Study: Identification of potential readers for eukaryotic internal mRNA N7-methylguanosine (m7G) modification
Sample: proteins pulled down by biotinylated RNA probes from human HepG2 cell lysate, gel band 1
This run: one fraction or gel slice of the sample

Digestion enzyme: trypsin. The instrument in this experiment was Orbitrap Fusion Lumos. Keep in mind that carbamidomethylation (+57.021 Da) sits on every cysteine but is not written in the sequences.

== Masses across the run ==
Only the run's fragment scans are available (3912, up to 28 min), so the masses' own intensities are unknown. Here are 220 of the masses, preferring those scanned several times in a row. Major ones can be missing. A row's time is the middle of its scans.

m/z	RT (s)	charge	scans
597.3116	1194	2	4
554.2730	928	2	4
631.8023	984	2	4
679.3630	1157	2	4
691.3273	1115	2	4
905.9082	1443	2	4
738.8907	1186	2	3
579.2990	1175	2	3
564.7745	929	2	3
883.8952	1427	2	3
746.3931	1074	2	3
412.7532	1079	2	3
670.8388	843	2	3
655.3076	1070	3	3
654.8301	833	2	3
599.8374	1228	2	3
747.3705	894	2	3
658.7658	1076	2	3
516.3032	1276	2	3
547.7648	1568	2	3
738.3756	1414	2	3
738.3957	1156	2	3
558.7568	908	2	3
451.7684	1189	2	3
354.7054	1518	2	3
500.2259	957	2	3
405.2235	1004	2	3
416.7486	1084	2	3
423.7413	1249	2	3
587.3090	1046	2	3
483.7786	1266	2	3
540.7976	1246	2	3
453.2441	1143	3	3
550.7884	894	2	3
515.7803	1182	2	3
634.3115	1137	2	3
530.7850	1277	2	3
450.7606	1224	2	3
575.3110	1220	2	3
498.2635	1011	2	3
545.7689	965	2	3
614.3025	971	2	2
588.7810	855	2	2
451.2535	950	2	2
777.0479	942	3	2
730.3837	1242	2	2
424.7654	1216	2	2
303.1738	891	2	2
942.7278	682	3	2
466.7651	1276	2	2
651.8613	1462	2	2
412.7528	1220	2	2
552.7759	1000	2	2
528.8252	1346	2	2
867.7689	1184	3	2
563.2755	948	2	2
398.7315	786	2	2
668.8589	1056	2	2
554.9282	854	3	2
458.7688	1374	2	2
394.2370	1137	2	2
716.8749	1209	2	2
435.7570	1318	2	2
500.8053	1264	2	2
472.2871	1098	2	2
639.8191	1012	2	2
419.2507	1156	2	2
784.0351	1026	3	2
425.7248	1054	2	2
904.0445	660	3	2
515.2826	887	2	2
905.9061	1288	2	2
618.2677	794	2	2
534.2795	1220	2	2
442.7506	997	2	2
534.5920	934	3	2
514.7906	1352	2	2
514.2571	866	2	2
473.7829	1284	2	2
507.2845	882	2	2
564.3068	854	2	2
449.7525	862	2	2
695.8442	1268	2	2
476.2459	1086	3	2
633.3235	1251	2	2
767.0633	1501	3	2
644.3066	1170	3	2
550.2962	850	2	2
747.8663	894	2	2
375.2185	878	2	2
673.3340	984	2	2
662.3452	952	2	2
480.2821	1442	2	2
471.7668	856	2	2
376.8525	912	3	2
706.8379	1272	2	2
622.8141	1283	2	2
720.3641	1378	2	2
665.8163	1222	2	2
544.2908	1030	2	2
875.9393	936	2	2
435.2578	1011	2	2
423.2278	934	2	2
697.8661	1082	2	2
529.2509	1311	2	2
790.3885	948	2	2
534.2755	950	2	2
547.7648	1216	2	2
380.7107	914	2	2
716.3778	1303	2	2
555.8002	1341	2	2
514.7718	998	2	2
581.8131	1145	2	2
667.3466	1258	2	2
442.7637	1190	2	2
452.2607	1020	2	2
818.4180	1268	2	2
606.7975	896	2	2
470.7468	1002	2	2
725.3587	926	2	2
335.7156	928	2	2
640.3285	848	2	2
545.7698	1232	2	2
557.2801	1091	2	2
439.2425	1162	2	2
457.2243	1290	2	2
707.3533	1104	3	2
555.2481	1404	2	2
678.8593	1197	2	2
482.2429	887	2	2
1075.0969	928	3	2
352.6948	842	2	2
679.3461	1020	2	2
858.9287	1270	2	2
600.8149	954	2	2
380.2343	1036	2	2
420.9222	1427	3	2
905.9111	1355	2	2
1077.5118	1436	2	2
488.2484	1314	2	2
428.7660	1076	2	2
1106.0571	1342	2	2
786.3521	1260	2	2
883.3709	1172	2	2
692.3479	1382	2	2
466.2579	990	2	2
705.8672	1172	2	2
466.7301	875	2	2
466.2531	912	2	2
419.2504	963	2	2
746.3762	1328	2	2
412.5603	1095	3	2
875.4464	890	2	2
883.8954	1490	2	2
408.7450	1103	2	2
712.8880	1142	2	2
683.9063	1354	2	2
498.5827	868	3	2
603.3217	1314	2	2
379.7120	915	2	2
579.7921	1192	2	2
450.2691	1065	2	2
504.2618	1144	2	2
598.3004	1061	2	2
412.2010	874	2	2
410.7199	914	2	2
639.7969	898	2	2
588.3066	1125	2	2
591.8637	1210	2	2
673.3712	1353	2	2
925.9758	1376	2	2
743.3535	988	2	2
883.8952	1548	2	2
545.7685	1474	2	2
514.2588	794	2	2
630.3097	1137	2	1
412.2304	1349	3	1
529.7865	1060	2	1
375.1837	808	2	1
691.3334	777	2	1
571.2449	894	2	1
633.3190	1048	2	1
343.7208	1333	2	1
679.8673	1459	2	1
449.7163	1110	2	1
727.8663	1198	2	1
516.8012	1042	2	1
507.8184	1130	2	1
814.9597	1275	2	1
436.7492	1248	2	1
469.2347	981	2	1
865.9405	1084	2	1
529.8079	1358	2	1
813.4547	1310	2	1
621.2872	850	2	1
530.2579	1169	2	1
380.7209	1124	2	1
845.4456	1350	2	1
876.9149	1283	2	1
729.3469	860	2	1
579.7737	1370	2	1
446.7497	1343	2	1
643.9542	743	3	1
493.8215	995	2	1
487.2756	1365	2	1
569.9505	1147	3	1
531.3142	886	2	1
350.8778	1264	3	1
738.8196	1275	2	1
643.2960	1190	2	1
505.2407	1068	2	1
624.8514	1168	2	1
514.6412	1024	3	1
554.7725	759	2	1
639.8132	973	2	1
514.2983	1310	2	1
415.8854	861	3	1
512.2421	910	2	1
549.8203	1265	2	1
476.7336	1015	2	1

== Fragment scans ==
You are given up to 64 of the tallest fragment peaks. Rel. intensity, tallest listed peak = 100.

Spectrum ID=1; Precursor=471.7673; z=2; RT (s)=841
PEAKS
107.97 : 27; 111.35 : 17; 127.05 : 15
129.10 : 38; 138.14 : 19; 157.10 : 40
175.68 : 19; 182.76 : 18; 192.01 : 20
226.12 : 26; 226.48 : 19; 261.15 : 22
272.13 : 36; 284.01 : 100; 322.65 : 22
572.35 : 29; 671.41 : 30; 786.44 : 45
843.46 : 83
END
Assignment: VGDVTPQVK
Estimated probability: 99%
Protein: Treacle protein (TCOF1, Q13428)
Assignments:
  129.10 a2
  157.10 b2
  226.12 internal PQ
  272.13 b3
  671.41 y6
  786.44 y7
  843.46 y8

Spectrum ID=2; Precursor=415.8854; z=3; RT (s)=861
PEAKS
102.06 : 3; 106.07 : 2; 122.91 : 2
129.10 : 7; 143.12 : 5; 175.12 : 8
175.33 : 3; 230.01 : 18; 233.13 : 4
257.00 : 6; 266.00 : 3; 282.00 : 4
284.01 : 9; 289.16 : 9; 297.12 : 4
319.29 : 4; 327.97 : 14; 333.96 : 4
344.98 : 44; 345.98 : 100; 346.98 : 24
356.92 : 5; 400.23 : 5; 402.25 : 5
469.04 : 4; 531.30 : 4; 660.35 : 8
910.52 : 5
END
Assignment: TKEEINELNR
Estimated probability: 90%
Protein: Keratin, type II cuticular Hb6 (KRT86, O43790) (or a close relative), a common contaminant
Assignments:
  102.06 Imm-E
  175.12 y1
  289.16 y2
  402.25 y3
  531.30 y4

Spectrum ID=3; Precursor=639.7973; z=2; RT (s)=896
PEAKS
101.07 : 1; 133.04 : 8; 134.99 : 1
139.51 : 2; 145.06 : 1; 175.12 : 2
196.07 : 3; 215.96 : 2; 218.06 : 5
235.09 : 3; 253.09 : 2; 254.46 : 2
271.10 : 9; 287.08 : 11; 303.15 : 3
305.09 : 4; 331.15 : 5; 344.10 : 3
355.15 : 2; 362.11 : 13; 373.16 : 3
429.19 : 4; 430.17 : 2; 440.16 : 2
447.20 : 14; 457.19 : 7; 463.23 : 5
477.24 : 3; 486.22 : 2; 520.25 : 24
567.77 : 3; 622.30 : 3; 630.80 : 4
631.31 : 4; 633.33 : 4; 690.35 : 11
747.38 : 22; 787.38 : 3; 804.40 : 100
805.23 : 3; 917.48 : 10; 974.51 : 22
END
Assignment: GSCGIGGGIGGGSSR
Estimated probability: 99%
Protein: Keratin, type I cytoskeletal 14 (KRT14, P02533) (or a close relative), a common contaminant
Assignments:
  133.04 Imm-C(cam)
  145.06 b2
  175.12 y1
  218.06 internal CG
  287.08 b3-H2O
  305.09 b3
  331.15 internal CGI
  344.10 b4-H2O
  362.11 b4
  457.19 b5-H2O
  463.23 y5
  520.25 y6
  567.77 y13^2
  630.80 precursor-H2O^2
  633.33 y7
  690.35 y8
  747.38 y9
  804.40 y10
  917.48 y11
  974.51 y12

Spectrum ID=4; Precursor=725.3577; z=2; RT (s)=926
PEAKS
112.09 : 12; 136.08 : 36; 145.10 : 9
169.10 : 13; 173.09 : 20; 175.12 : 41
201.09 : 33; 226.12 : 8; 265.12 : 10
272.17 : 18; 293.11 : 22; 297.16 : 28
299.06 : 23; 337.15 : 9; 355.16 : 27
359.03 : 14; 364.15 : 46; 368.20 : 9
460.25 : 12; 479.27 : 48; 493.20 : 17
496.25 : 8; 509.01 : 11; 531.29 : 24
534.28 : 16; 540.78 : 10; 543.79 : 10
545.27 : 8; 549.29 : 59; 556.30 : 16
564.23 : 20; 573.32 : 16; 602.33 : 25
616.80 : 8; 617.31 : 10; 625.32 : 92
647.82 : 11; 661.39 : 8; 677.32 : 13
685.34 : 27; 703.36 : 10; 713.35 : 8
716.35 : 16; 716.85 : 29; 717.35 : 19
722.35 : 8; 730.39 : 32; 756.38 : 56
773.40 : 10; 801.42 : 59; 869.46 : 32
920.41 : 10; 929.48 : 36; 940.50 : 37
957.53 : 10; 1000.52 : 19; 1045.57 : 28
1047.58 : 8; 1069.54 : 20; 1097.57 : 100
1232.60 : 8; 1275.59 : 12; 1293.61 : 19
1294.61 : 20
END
Assignment: AEYEALAEQNRR
Estimated probability: 99%
Protein: Keratin, type I cytoskeletal 27 (KRT27, Q7Z3Y8) (or a close relative), a common contaminant
Assignments:
  112.09 Imm-R-NH3
  136.08 Imm-Y
  173.09 a2
  175.12 y1
  201.09 b2
  265.12 internal EY-CO
  293.11 internal EY
  364.15 b3
  479.27 y8^2
  493.20 b4
  543.79 y9^2
  556.30 y4-NH3
  564.23 b5
  573.32 y4
  616.80 y10-NH3^2
  625.32 y10^2
  677.32 b6
  685.34 y5-NH3
  716.35 precursor-H2O^2
  716.85 precursor-NH3^2
  756.38 y6-NH3
  773.40 y6
  869.46 y7-NH3
  940.50 y8-NH3
  957.53 y8
  1069.54 y9-NH3
  1232.60 y10-NH3
  1275.59 b11

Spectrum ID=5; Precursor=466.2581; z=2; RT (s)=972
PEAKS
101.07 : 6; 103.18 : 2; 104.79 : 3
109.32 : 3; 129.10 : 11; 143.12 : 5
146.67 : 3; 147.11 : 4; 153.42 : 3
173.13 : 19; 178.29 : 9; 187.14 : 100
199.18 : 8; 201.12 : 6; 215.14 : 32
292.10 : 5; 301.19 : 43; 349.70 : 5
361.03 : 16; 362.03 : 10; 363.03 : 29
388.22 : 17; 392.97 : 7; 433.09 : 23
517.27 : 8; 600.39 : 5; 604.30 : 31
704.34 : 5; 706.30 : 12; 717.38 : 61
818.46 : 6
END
Assignment: TLLSESPGK
Estimated probability: 99%
Protein: Endoribonuclease Dicer (DICER1, Q9UPY3)
Assignments:
  129.10 y1-H2O
  147.11 y1
  173.13 internal LS-CO
  187.14 a2
  201.12 internal LS
  215.14 b2
  301.19 y3
  388.22 y4
  517.27 y5
  604.30 y6
  717.38 y7

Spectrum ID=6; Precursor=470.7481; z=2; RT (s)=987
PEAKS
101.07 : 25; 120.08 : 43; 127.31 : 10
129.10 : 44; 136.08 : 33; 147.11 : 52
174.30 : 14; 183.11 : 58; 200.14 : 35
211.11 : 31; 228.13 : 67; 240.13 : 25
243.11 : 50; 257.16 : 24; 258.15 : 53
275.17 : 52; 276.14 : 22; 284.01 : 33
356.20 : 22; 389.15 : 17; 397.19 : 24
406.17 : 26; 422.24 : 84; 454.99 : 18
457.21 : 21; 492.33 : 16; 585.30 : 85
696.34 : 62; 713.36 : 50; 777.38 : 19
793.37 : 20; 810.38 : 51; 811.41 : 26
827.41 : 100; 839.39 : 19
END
Assignment: LNQYFQK
Estimated probability: 99%
Protein: ATP-dependent RNA helicase A (DHX9, Q08211)
Assignments:
  101.07 Imm-Q
  120.08 Imm-F
  129.10 y1-H2O
  136.08 Imm-Y
  147.11 y1
  200.14 a2
  211.11 b2-NH3
  228.13 b2
  243.11 internal NQ
  257.16 y2-H2O
  258.15 y2-NH3
  275.17 y2
  276.14 internal FQ
  356.20 b3
  406.17 internal NQY
  422.24 y3
  585.30 y4
  696.34 y5-NH3
  713.36 y5
  810.38 y6-NH3
  827.41 y6

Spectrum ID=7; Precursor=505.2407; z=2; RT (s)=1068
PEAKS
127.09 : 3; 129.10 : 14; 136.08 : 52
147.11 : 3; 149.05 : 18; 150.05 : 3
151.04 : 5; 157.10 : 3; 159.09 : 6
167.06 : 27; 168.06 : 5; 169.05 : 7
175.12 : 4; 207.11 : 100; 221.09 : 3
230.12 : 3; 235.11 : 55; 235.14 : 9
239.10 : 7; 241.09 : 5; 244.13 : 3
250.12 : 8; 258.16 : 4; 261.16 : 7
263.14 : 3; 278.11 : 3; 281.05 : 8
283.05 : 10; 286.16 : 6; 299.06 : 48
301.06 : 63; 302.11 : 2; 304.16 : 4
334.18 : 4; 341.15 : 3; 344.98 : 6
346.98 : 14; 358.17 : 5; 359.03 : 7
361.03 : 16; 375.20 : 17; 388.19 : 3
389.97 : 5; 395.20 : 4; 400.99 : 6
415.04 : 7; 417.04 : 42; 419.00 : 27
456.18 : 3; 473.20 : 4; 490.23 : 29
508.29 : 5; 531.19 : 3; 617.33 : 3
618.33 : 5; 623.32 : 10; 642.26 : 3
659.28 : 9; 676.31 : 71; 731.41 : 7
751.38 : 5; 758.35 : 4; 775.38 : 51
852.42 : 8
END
Assignment: AYVWDNNK
Estimated probability: 99%
Protein: Acetyl-CoA carboxylase 1 (ACACA, Q13085)
Assignments:
  129.10 y1-H2O
  136.08 Imm-Y
  147.11 y1
  159.09 Imm-W
  207.11 a2
  235.11 b2
  235.14 internal YV-CO
  244.13 y2-NH3
  258.16 internal VW-CO
  261.16 y2
  263.14 internal YV
  286.16 internal VW
  302.11 internal WD
  334.18 b3
  358.17 y3-NH3
  375.20 y3
  388.19 y6^2
  473.20 y4-NH3
  490.23 y4
  659.28 y5-NH3
  676.31 y5
  758.35 y6-NH3
  775.38 y6

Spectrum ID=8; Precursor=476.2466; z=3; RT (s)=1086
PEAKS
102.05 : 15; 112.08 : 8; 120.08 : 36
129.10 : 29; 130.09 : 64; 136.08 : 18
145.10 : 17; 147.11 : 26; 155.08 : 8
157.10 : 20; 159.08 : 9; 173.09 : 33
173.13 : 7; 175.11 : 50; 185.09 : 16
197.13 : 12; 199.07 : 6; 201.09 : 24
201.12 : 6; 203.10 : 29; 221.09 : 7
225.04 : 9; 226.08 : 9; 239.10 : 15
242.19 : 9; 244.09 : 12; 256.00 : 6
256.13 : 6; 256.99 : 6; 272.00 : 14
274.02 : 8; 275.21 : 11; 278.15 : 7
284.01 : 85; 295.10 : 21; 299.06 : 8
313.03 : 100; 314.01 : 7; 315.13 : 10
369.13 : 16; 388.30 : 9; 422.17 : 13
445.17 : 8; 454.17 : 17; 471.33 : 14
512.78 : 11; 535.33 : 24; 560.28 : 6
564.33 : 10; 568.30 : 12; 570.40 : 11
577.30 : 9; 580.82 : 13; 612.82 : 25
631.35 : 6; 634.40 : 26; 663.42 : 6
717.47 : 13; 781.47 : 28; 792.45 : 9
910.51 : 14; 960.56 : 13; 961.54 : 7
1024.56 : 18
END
Assignment: TTAENEFVM(ox)LKK
Estimated probability: 99%
Protein: Keratin, type II cytoskeletal 5 (KRT5, P13647) (or a close relative), a common contaminant
Assignments:
  102.05 Imm-E
  120.08 Imm-F
  129.10 y1-H2O
  130.09 y1-NH3
  147.11 y1
  175.11 a2
  185.09 b2-H2O
  203.10 b2
  256.13 b3-H2O
  275.21 y2
  315.13 internal AEN
  388.30 y3
  471.33 y4-CH4SO
  512.78 y8^2
  535.33 y4
  568.30 y9-H2O^2
  570.40 y5-CH4SO
  577.30 y9^2
  580.82 y10-CH4SO^2
  612.82 y10^2
  634.40 y5
  717.47 y6-CH4SO
  781.47 y6
  910.51 y7
  960.56 y8-CH4SO
  1024.56 y8

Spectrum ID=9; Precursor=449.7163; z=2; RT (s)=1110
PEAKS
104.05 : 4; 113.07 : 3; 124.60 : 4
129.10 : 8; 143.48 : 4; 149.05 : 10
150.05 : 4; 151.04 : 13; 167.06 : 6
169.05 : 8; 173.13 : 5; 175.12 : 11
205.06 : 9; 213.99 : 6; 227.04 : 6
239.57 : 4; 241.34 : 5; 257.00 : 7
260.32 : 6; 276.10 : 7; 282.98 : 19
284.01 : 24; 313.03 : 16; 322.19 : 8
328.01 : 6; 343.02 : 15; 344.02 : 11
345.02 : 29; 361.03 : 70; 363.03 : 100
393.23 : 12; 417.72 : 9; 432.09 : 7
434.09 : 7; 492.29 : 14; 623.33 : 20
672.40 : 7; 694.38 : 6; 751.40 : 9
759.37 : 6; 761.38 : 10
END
Assignment: M(ox)GAMVAFR
Estimated probability: 99%
Protein: Acetyl-CoA carboxylase 2 (ACACB, O00763)
Assignments:
  104.05 Imm-M
  175.12 y1
  205.06 b2
  276.10 b3
  322.19 y2
  393.23 y3
  417.72 precursor-CH4SO^2
  492.29 y4
  623.33 y5
  694.38 y6
  751.40 y7

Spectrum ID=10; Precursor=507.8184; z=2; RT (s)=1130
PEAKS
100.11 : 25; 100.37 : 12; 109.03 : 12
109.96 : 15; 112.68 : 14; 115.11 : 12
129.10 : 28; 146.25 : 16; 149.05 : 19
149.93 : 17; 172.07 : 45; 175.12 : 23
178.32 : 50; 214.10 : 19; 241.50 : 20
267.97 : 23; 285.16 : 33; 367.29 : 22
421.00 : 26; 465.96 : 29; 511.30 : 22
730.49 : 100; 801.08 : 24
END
Assignment: NGLSLAALKK
Estimated probability: 60%
Protein: Histone H1.5 (H1-5, P16401), if the peptide is right
Assignments:
  129.10 y1-H2O
  172.07 b2
  285.16 b3
  730.49 y7

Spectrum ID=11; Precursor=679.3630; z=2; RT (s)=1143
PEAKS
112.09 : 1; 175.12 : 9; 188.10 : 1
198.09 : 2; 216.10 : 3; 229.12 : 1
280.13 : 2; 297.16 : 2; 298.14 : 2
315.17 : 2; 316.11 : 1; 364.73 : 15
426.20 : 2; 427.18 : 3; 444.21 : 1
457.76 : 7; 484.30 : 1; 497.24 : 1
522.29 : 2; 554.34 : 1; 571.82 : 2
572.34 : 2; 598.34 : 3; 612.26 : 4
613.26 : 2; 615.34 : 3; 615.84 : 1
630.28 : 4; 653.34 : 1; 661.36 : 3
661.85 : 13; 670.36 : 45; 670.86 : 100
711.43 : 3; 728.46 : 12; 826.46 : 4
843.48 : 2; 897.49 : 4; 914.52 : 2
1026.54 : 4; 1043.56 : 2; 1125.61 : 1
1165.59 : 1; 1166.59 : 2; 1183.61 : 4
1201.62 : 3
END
Assignment: QSVEADINGLRR
Estimated probability: 99%
Protein: Keratin, type I cytoskeletal 10 (KRT10, P13645) (or a close relative), a common contaminant
Assignments:
  112.09 Imm-R-NH3
  175.12 y1
  188.10 a2
  198.09 b2-H2O
  216.10 b2
  229.12 internal VE
  297.16 b3-H2O
  298.14 b3-NH3
  315.17 b3
  316.11 internal EAD
  364.73 y6^2
  426.20 b4-H2O
  427.18 b4-NH3
  444.21 b4
  457.76 y8^2
  484.30 y4-NH3
  497.24 b5-H2O
  522.29 y9^2
  571.82 y10^2
  598.34 y5-NH3
  612.26 b6-H2O
  630.28 b6
  670.36 precursor-H2O^2
  670.86 precursor-NH3^2
  711.43 y6-NH3
  728.46 y6
  826.46 y7-NH3
  843.48 y7
  897.49 y8-NH3
  914.52 y8
  1026.54 y9-NH3
  1043.56 y9
  1125.61 y10-NH3
  1165.59 b11-H2O
  1166.59 b11-NH3
  1183.61 b11

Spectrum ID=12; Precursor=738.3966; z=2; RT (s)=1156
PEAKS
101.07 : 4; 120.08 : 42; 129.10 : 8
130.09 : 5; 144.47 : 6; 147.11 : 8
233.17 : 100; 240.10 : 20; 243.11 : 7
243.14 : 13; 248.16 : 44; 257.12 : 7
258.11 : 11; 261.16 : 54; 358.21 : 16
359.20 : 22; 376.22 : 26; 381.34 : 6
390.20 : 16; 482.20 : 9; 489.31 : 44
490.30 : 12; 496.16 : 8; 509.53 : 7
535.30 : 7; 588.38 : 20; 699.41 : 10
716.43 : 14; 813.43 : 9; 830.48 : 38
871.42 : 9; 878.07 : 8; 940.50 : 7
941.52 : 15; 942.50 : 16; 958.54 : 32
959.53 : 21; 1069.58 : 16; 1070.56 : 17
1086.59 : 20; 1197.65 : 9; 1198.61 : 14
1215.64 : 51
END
Assignment: FLEQQNQVLQTK
Estimated probability: 99%
Protein: Keratin, type II cytoskeletal 1 (KRT1, P04264) (or a close relative), a common contaminant
Assignments:
  101.07 Imm-Q
  120.08 Imm-F
  129.10 y1-H2O
  130.09 y1-NH3
  147.11 y1
  233.17 a2
  240.10 internal EQ-H2O
  243.11 internal QN
  243.14 internal LE
  248.16 y2
  257.12 internal QQ
  258.11 internal EQ
  261.16 b2
  358.21 y3-H2O
  359.20 y3-NH3
  376.22 y3
  390.20 b3
  489.31 y4
  588.38 y5
  699.41 y6-NH3
  716.43 y6
  830.48 y7
  941.52 y8-NH3
  958.54 y8
  1086.59 y9
  1198.61 y10-NH3
  1215.64 y10

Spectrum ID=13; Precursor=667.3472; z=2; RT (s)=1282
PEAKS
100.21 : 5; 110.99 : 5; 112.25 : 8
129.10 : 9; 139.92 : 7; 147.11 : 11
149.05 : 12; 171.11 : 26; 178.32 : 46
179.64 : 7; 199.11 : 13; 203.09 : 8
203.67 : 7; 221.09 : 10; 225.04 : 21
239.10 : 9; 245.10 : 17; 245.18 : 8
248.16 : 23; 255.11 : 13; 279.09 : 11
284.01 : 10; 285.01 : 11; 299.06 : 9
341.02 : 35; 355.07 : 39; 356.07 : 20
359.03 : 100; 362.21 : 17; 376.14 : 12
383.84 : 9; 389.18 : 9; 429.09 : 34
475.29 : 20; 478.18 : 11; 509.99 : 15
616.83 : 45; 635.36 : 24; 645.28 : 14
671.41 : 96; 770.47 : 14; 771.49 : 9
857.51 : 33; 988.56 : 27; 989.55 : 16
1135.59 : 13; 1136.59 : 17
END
Assignment: TPM(ox)MSVPVLNTK
Estimated probability: 90%
Could also be: TPMM(ox)SVPVLNTK [5%]
Protein: DNA-directed RNA polymerase I subunit RPA1 (POLR1A, O95602)
Assignments (best match):
  129.10 y1-H2O
  147.11 y1
  171.11 a2
  199.11 b2
  248.16 y2
  362.21 y3
  376.14 internal PM(ox)M
  475.29 y4
  616.83 y11^2
  645.28 b6-H2O
  671.41 y6
  770.47 y7
  857.51 y8
  988.56 y9
  1135.59 y10
  1136.59 y10 iso1

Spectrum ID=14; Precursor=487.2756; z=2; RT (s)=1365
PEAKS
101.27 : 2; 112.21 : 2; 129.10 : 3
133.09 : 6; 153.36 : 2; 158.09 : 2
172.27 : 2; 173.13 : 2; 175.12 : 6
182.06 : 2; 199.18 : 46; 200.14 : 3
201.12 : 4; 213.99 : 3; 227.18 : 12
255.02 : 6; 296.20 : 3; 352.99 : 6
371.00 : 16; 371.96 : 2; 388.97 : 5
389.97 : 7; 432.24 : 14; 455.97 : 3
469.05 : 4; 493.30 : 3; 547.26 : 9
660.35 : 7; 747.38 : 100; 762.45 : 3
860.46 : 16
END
Assignment: IISLDAWR
Estimated probability: 99%
Protein: 5'-3' exoribonuclease 1 (XRN1, Q8IZH2)
Assignments:
  158.09 y1-NH3
  173.13 internal IS-CO
  175.12 y1
  199.18 a2
  201.12 internal IS
  227.18 b2
  296.20 b3-H2O
  432.24 y3
  547.26 y4
  660.35 y5
  747.38 y6
  860.46 y7

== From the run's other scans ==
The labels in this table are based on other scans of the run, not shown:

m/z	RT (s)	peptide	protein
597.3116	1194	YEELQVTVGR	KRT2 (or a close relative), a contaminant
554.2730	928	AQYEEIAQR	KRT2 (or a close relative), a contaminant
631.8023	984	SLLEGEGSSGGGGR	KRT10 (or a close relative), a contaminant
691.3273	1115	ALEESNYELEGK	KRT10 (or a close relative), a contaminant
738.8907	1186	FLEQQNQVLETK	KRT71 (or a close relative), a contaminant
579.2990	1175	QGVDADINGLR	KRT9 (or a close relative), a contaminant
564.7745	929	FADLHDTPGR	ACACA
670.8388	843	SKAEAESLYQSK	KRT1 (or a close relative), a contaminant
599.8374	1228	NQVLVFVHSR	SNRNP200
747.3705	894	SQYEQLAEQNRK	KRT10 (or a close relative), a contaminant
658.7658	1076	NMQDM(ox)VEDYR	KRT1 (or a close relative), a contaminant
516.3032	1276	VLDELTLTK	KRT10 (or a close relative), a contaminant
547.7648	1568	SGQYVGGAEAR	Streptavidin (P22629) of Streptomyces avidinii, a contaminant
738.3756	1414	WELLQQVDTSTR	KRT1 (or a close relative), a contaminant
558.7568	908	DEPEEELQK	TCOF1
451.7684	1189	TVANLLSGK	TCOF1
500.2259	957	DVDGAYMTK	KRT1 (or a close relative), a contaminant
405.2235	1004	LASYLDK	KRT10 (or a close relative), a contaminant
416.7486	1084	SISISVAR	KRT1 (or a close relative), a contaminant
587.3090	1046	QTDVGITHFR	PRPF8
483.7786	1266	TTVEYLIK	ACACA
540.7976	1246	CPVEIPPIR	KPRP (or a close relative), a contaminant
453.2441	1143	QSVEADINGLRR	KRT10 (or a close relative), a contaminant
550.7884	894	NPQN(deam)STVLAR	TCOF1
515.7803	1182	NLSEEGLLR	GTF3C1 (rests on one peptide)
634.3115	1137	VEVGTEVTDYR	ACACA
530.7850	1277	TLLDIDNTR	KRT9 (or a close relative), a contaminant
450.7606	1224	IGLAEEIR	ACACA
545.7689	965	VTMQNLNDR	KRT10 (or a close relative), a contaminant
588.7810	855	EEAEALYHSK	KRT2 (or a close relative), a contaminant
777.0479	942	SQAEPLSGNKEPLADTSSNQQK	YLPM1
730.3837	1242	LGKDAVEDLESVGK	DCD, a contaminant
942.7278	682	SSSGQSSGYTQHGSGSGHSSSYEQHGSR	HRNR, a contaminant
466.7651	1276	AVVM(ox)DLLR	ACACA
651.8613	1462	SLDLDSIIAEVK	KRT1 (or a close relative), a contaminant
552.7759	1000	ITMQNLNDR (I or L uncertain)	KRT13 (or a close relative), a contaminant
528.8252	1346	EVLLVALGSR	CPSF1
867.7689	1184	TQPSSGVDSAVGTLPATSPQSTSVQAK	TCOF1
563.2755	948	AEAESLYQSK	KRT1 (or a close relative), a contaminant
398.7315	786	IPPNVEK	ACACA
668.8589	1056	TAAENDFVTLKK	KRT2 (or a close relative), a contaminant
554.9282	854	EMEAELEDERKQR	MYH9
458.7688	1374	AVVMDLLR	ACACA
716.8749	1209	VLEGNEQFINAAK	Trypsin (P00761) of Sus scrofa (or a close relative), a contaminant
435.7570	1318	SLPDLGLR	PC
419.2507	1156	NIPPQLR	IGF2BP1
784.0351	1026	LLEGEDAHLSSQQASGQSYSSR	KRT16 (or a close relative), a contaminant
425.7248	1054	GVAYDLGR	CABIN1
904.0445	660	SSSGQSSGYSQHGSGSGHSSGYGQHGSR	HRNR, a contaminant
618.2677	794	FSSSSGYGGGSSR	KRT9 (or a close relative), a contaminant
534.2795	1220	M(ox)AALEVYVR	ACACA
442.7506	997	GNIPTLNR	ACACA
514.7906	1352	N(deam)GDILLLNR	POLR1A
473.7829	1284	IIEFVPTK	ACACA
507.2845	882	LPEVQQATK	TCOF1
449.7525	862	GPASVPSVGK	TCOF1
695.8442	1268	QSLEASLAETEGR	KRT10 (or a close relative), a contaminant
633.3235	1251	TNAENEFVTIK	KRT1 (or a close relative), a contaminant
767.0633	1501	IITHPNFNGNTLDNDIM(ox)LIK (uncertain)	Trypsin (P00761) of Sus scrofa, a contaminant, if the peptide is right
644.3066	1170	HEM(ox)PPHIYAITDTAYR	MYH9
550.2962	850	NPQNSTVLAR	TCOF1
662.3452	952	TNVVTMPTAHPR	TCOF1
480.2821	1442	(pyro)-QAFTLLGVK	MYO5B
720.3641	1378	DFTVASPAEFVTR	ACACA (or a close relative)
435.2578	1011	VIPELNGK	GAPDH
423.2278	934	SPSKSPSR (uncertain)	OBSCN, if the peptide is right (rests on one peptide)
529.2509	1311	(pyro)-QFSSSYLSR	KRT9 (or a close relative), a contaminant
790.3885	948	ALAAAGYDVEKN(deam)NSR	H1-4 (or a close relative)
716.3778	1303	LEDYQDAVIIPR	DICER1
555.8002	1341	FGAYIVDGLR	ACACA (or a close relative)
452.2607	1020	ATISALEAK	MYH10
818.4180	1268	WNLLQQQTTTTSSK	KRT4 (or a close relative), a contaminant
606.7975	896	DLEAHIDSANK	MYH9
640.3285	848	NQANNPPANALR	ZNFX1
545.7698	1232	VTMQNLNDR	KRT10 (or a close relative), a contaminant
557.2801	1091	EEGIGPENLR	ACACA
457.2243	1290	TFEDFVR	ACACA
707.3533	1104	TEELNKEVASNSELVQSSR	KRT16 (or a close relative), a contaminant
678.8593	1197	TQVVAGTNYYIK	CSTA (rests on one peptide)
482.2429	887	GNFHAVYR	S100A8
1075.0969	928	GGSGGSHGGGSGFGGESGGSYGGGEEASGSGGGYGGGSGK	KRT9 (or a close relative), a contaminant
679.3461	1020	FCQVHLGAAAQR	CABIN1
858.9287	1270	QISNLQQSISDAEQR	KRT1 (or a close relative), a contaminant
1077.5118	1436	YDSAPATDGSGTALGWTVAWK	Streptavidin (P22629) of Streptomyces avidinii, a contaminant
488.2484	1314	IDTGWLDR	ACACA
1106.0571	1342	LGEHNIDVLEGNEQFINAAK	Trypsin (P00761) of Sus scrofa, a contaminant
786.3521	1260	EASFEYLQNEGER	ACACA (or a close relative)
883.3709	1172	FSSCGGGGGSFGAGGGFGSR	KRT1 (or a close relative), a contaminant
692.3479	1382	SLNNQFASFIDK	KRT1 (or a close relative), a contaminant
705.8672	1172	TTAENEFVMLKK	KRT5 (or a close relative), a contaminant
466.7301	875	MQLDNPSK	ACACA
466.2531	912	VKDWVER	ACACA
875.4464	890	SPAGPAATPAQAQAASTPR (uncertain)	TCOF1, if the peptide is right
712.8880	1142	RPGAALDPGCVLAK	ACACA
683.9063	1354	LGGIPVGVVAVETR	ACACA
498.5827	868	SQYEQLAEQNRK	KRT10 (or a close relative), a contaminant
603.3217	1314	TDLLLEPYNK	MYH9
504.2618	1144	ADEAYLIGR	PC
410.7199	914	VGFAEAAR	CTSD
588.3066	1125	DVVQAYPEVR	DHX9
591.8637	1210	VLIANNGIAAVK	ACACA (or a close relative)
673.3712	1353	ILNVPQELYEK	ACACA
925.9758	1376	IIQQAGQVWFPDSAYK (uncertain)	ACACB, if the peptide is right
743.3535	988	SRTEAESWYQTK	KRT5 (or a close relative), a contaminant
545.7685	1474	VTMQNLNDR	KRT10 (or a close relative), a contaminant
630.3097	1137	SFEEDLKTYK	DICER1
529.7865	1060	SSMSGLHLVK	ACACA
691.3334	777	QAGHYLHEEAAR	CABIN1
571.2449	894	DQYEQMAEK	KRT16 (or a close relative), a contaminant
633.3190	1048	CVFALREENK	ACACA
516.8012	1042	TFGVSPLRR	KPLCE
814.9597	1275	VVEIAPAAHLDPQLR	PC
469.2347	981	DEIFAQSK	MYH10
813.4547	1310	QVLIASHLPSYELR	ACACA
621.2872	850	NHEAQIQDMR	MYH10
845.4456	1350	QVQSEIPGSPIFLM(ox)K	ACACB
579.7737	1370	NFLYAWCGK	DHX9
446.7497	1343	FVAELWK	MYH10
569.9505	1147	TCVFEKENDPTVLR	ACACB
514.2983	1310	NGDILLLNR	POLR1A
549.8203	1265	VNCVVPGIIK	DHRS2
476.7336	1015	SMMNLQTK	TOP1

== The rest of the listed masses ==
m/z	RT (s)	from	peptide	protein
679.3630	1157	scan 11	QSVEADINGLRR	KRT10 (or a close relative), a contaminant
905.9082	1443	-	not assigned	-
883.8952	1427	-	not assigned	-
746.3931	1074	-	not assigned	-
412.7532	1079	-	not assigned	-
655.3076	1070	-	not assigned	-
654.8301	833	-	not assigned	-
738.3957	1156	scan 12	FLEQQNQVLQTK	KRT1 (or a close relative), a contaminant
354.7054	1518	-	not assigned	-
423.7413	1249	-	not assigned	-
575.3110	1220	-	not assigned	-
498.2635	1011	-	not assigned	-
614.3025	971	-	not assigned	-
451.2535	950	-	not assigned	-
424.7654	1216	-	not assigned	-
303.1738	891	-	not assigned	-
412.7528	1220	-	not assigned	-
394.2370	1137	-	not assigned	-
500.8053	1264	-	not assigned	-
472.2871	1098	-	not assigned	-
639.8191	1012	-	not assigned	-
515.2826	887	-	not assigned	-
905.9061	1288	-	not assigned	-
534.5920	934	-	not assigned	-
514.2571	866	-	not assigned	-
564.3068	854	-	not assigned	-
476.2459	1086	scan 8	TTAENEFVM(ox)LKK	KRT5 (or a close relative), a contaminant
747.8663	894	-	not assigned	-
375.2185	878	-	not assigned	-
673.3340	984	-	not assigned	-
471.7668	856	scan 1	VGDVTPQVK	TCOF1
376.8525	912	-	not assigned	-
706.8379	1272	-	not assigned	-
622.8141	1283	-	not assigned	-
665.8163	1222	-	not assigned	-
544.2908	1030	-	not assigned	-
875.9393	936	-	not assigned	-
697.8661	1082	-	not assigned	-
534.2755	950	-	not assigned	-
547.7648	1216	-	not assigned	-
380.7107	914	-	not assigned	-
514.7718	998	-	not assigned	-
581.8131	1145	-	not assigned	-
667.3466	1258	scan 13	TPM(ox)MSVPVLNTK (site uncertain)	POLR1A
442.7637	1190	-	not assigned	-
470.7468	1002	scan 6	LNQYFQK	DHX9
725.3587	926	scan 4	AEYEALAEQNRR	KRT27 (or a close relative), a contaminant
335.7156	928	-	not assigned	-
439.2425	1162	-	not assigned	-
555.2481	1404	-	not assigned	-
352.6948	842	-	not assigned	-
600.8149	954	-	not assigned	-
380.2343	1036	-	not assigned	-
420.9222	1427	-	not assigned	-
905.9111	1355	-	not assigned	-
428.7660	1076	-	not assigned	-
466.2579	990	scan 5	TLLSESPGK	DICER1
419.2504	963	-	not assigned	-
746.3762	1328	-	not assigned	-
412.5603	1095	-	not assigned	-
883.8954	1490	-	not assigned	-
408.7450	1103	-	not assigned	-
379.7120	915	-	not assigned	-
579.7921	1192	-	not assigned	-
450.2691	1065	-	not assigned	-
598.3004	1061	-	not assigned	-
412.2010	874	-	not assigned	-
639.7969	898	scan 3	GSCGIGGGIGGGSSR	KRT14 (or a close relative), a contaminant
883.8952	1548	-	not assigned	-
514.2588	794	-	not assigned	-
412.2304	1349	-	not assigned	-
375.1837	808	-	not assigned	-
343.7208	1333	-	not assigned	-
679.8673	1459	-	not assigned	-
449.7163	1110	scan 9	M(ox)GAMVAFR	ACACB
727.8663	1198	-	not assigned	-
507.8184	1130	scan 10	NGLSLAALKK (uncertain)	H1-5, if the peptide is right
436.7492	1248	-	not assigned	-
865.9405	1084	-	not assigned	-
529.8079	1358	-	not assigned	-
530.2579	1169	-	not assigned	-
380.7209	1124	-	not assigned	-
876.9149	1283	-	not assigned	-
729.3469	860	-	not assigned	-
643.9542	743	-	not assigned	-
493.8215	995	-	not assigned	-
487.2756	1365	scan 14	IISLDAWR	XRN1
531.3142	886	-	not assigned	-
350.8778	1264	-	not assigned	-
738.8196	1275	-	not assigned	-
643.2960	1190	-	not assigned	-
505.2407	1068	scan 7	AYVWDNNK	ACACA
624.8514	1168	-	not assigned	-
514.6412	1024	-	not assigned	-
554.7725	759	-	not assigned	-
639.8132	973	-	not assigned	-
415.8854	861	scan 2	TKEEINELNR	KRT86 (or a close relative), a contaminant
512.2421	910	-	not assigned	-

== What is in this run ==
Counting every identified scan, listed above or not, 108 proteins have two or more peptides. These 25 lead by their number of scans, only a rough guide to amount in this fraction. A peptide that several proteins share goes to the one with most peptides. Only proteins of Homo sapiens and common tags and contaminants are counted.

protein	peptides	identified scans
Acetyl-CoA carboxylase 1 (ACACA, Q13085)	115	201
Myosin-10 (MYH10, P35580)	85	116
Keratin, type II cytoskeletal 1 (KRT1, P04264), a common contaminant	48	112
DNA-directed RNA polymerase I subunit RPA1 (POLR1A, O95602)	60	98
Streptavidin (P22629, Streptomyces avidinii), a common contaminant	6	93
Trypsin (P00761, Sus scrofa), a common contaminant	13	89
Myosin-9 (MYH9, P35579)	64	88
Keratin, type I cytoskeletal 10 (KRT10, P13645), a common contaminant	36	85
Treacle protein (TCOF1, Q13428)	48	79
ATP-dependent RNA helicase A (DHX9, Q08211)	37	53
Acetyl-CoA carboxylase 2 (ACACB, O00763)	42	51
Keratin, type I cytoskeletal 9 (KRT9, P35527), a common contaminant	27	48
Keratin, type II cytoskeletal 2 epidermal (KRT2, P35908), a common contaminant	33	47
Endoribonuclease Dicer (DICER1, Q9UPY3)	36	40
Calcineurin-binding protein cabin-1 (CABIN1, Q9Y6J0)	37	39
NFX1-type zinc finger-containing protein 1 (ZNFX1, Q9P2E3)	33	36
Keratin, type I cytoskeletal 14 (KRT14, P02533), a common contaminant	24	33
Keratin, type II cytoskeletal 5 (KRT5, P13647), a common contaminant	20	31
Insulin-like growth factor 2 mRNA-binding protein 1 (IGF2BP1, Q9NZI8)	21	29
DNA topoisomerase 1 (TOP1, P11387)	24	28
Cleavage and polyadenylation specificity factor subunit 1 (CPSF1, Q10570)	23	26
Unconventional myosin-Vb (MYO5B, Q9ULV0)	20	21
5'-3' exoribonuclease 1 (XRN1, Q8IZH2)	18	19
Desmoplakin (DSP, P15924)	17	19
Keratin, type II cytoskeletal 71 (KRT71, Q3SY84), a common contaminant	16	19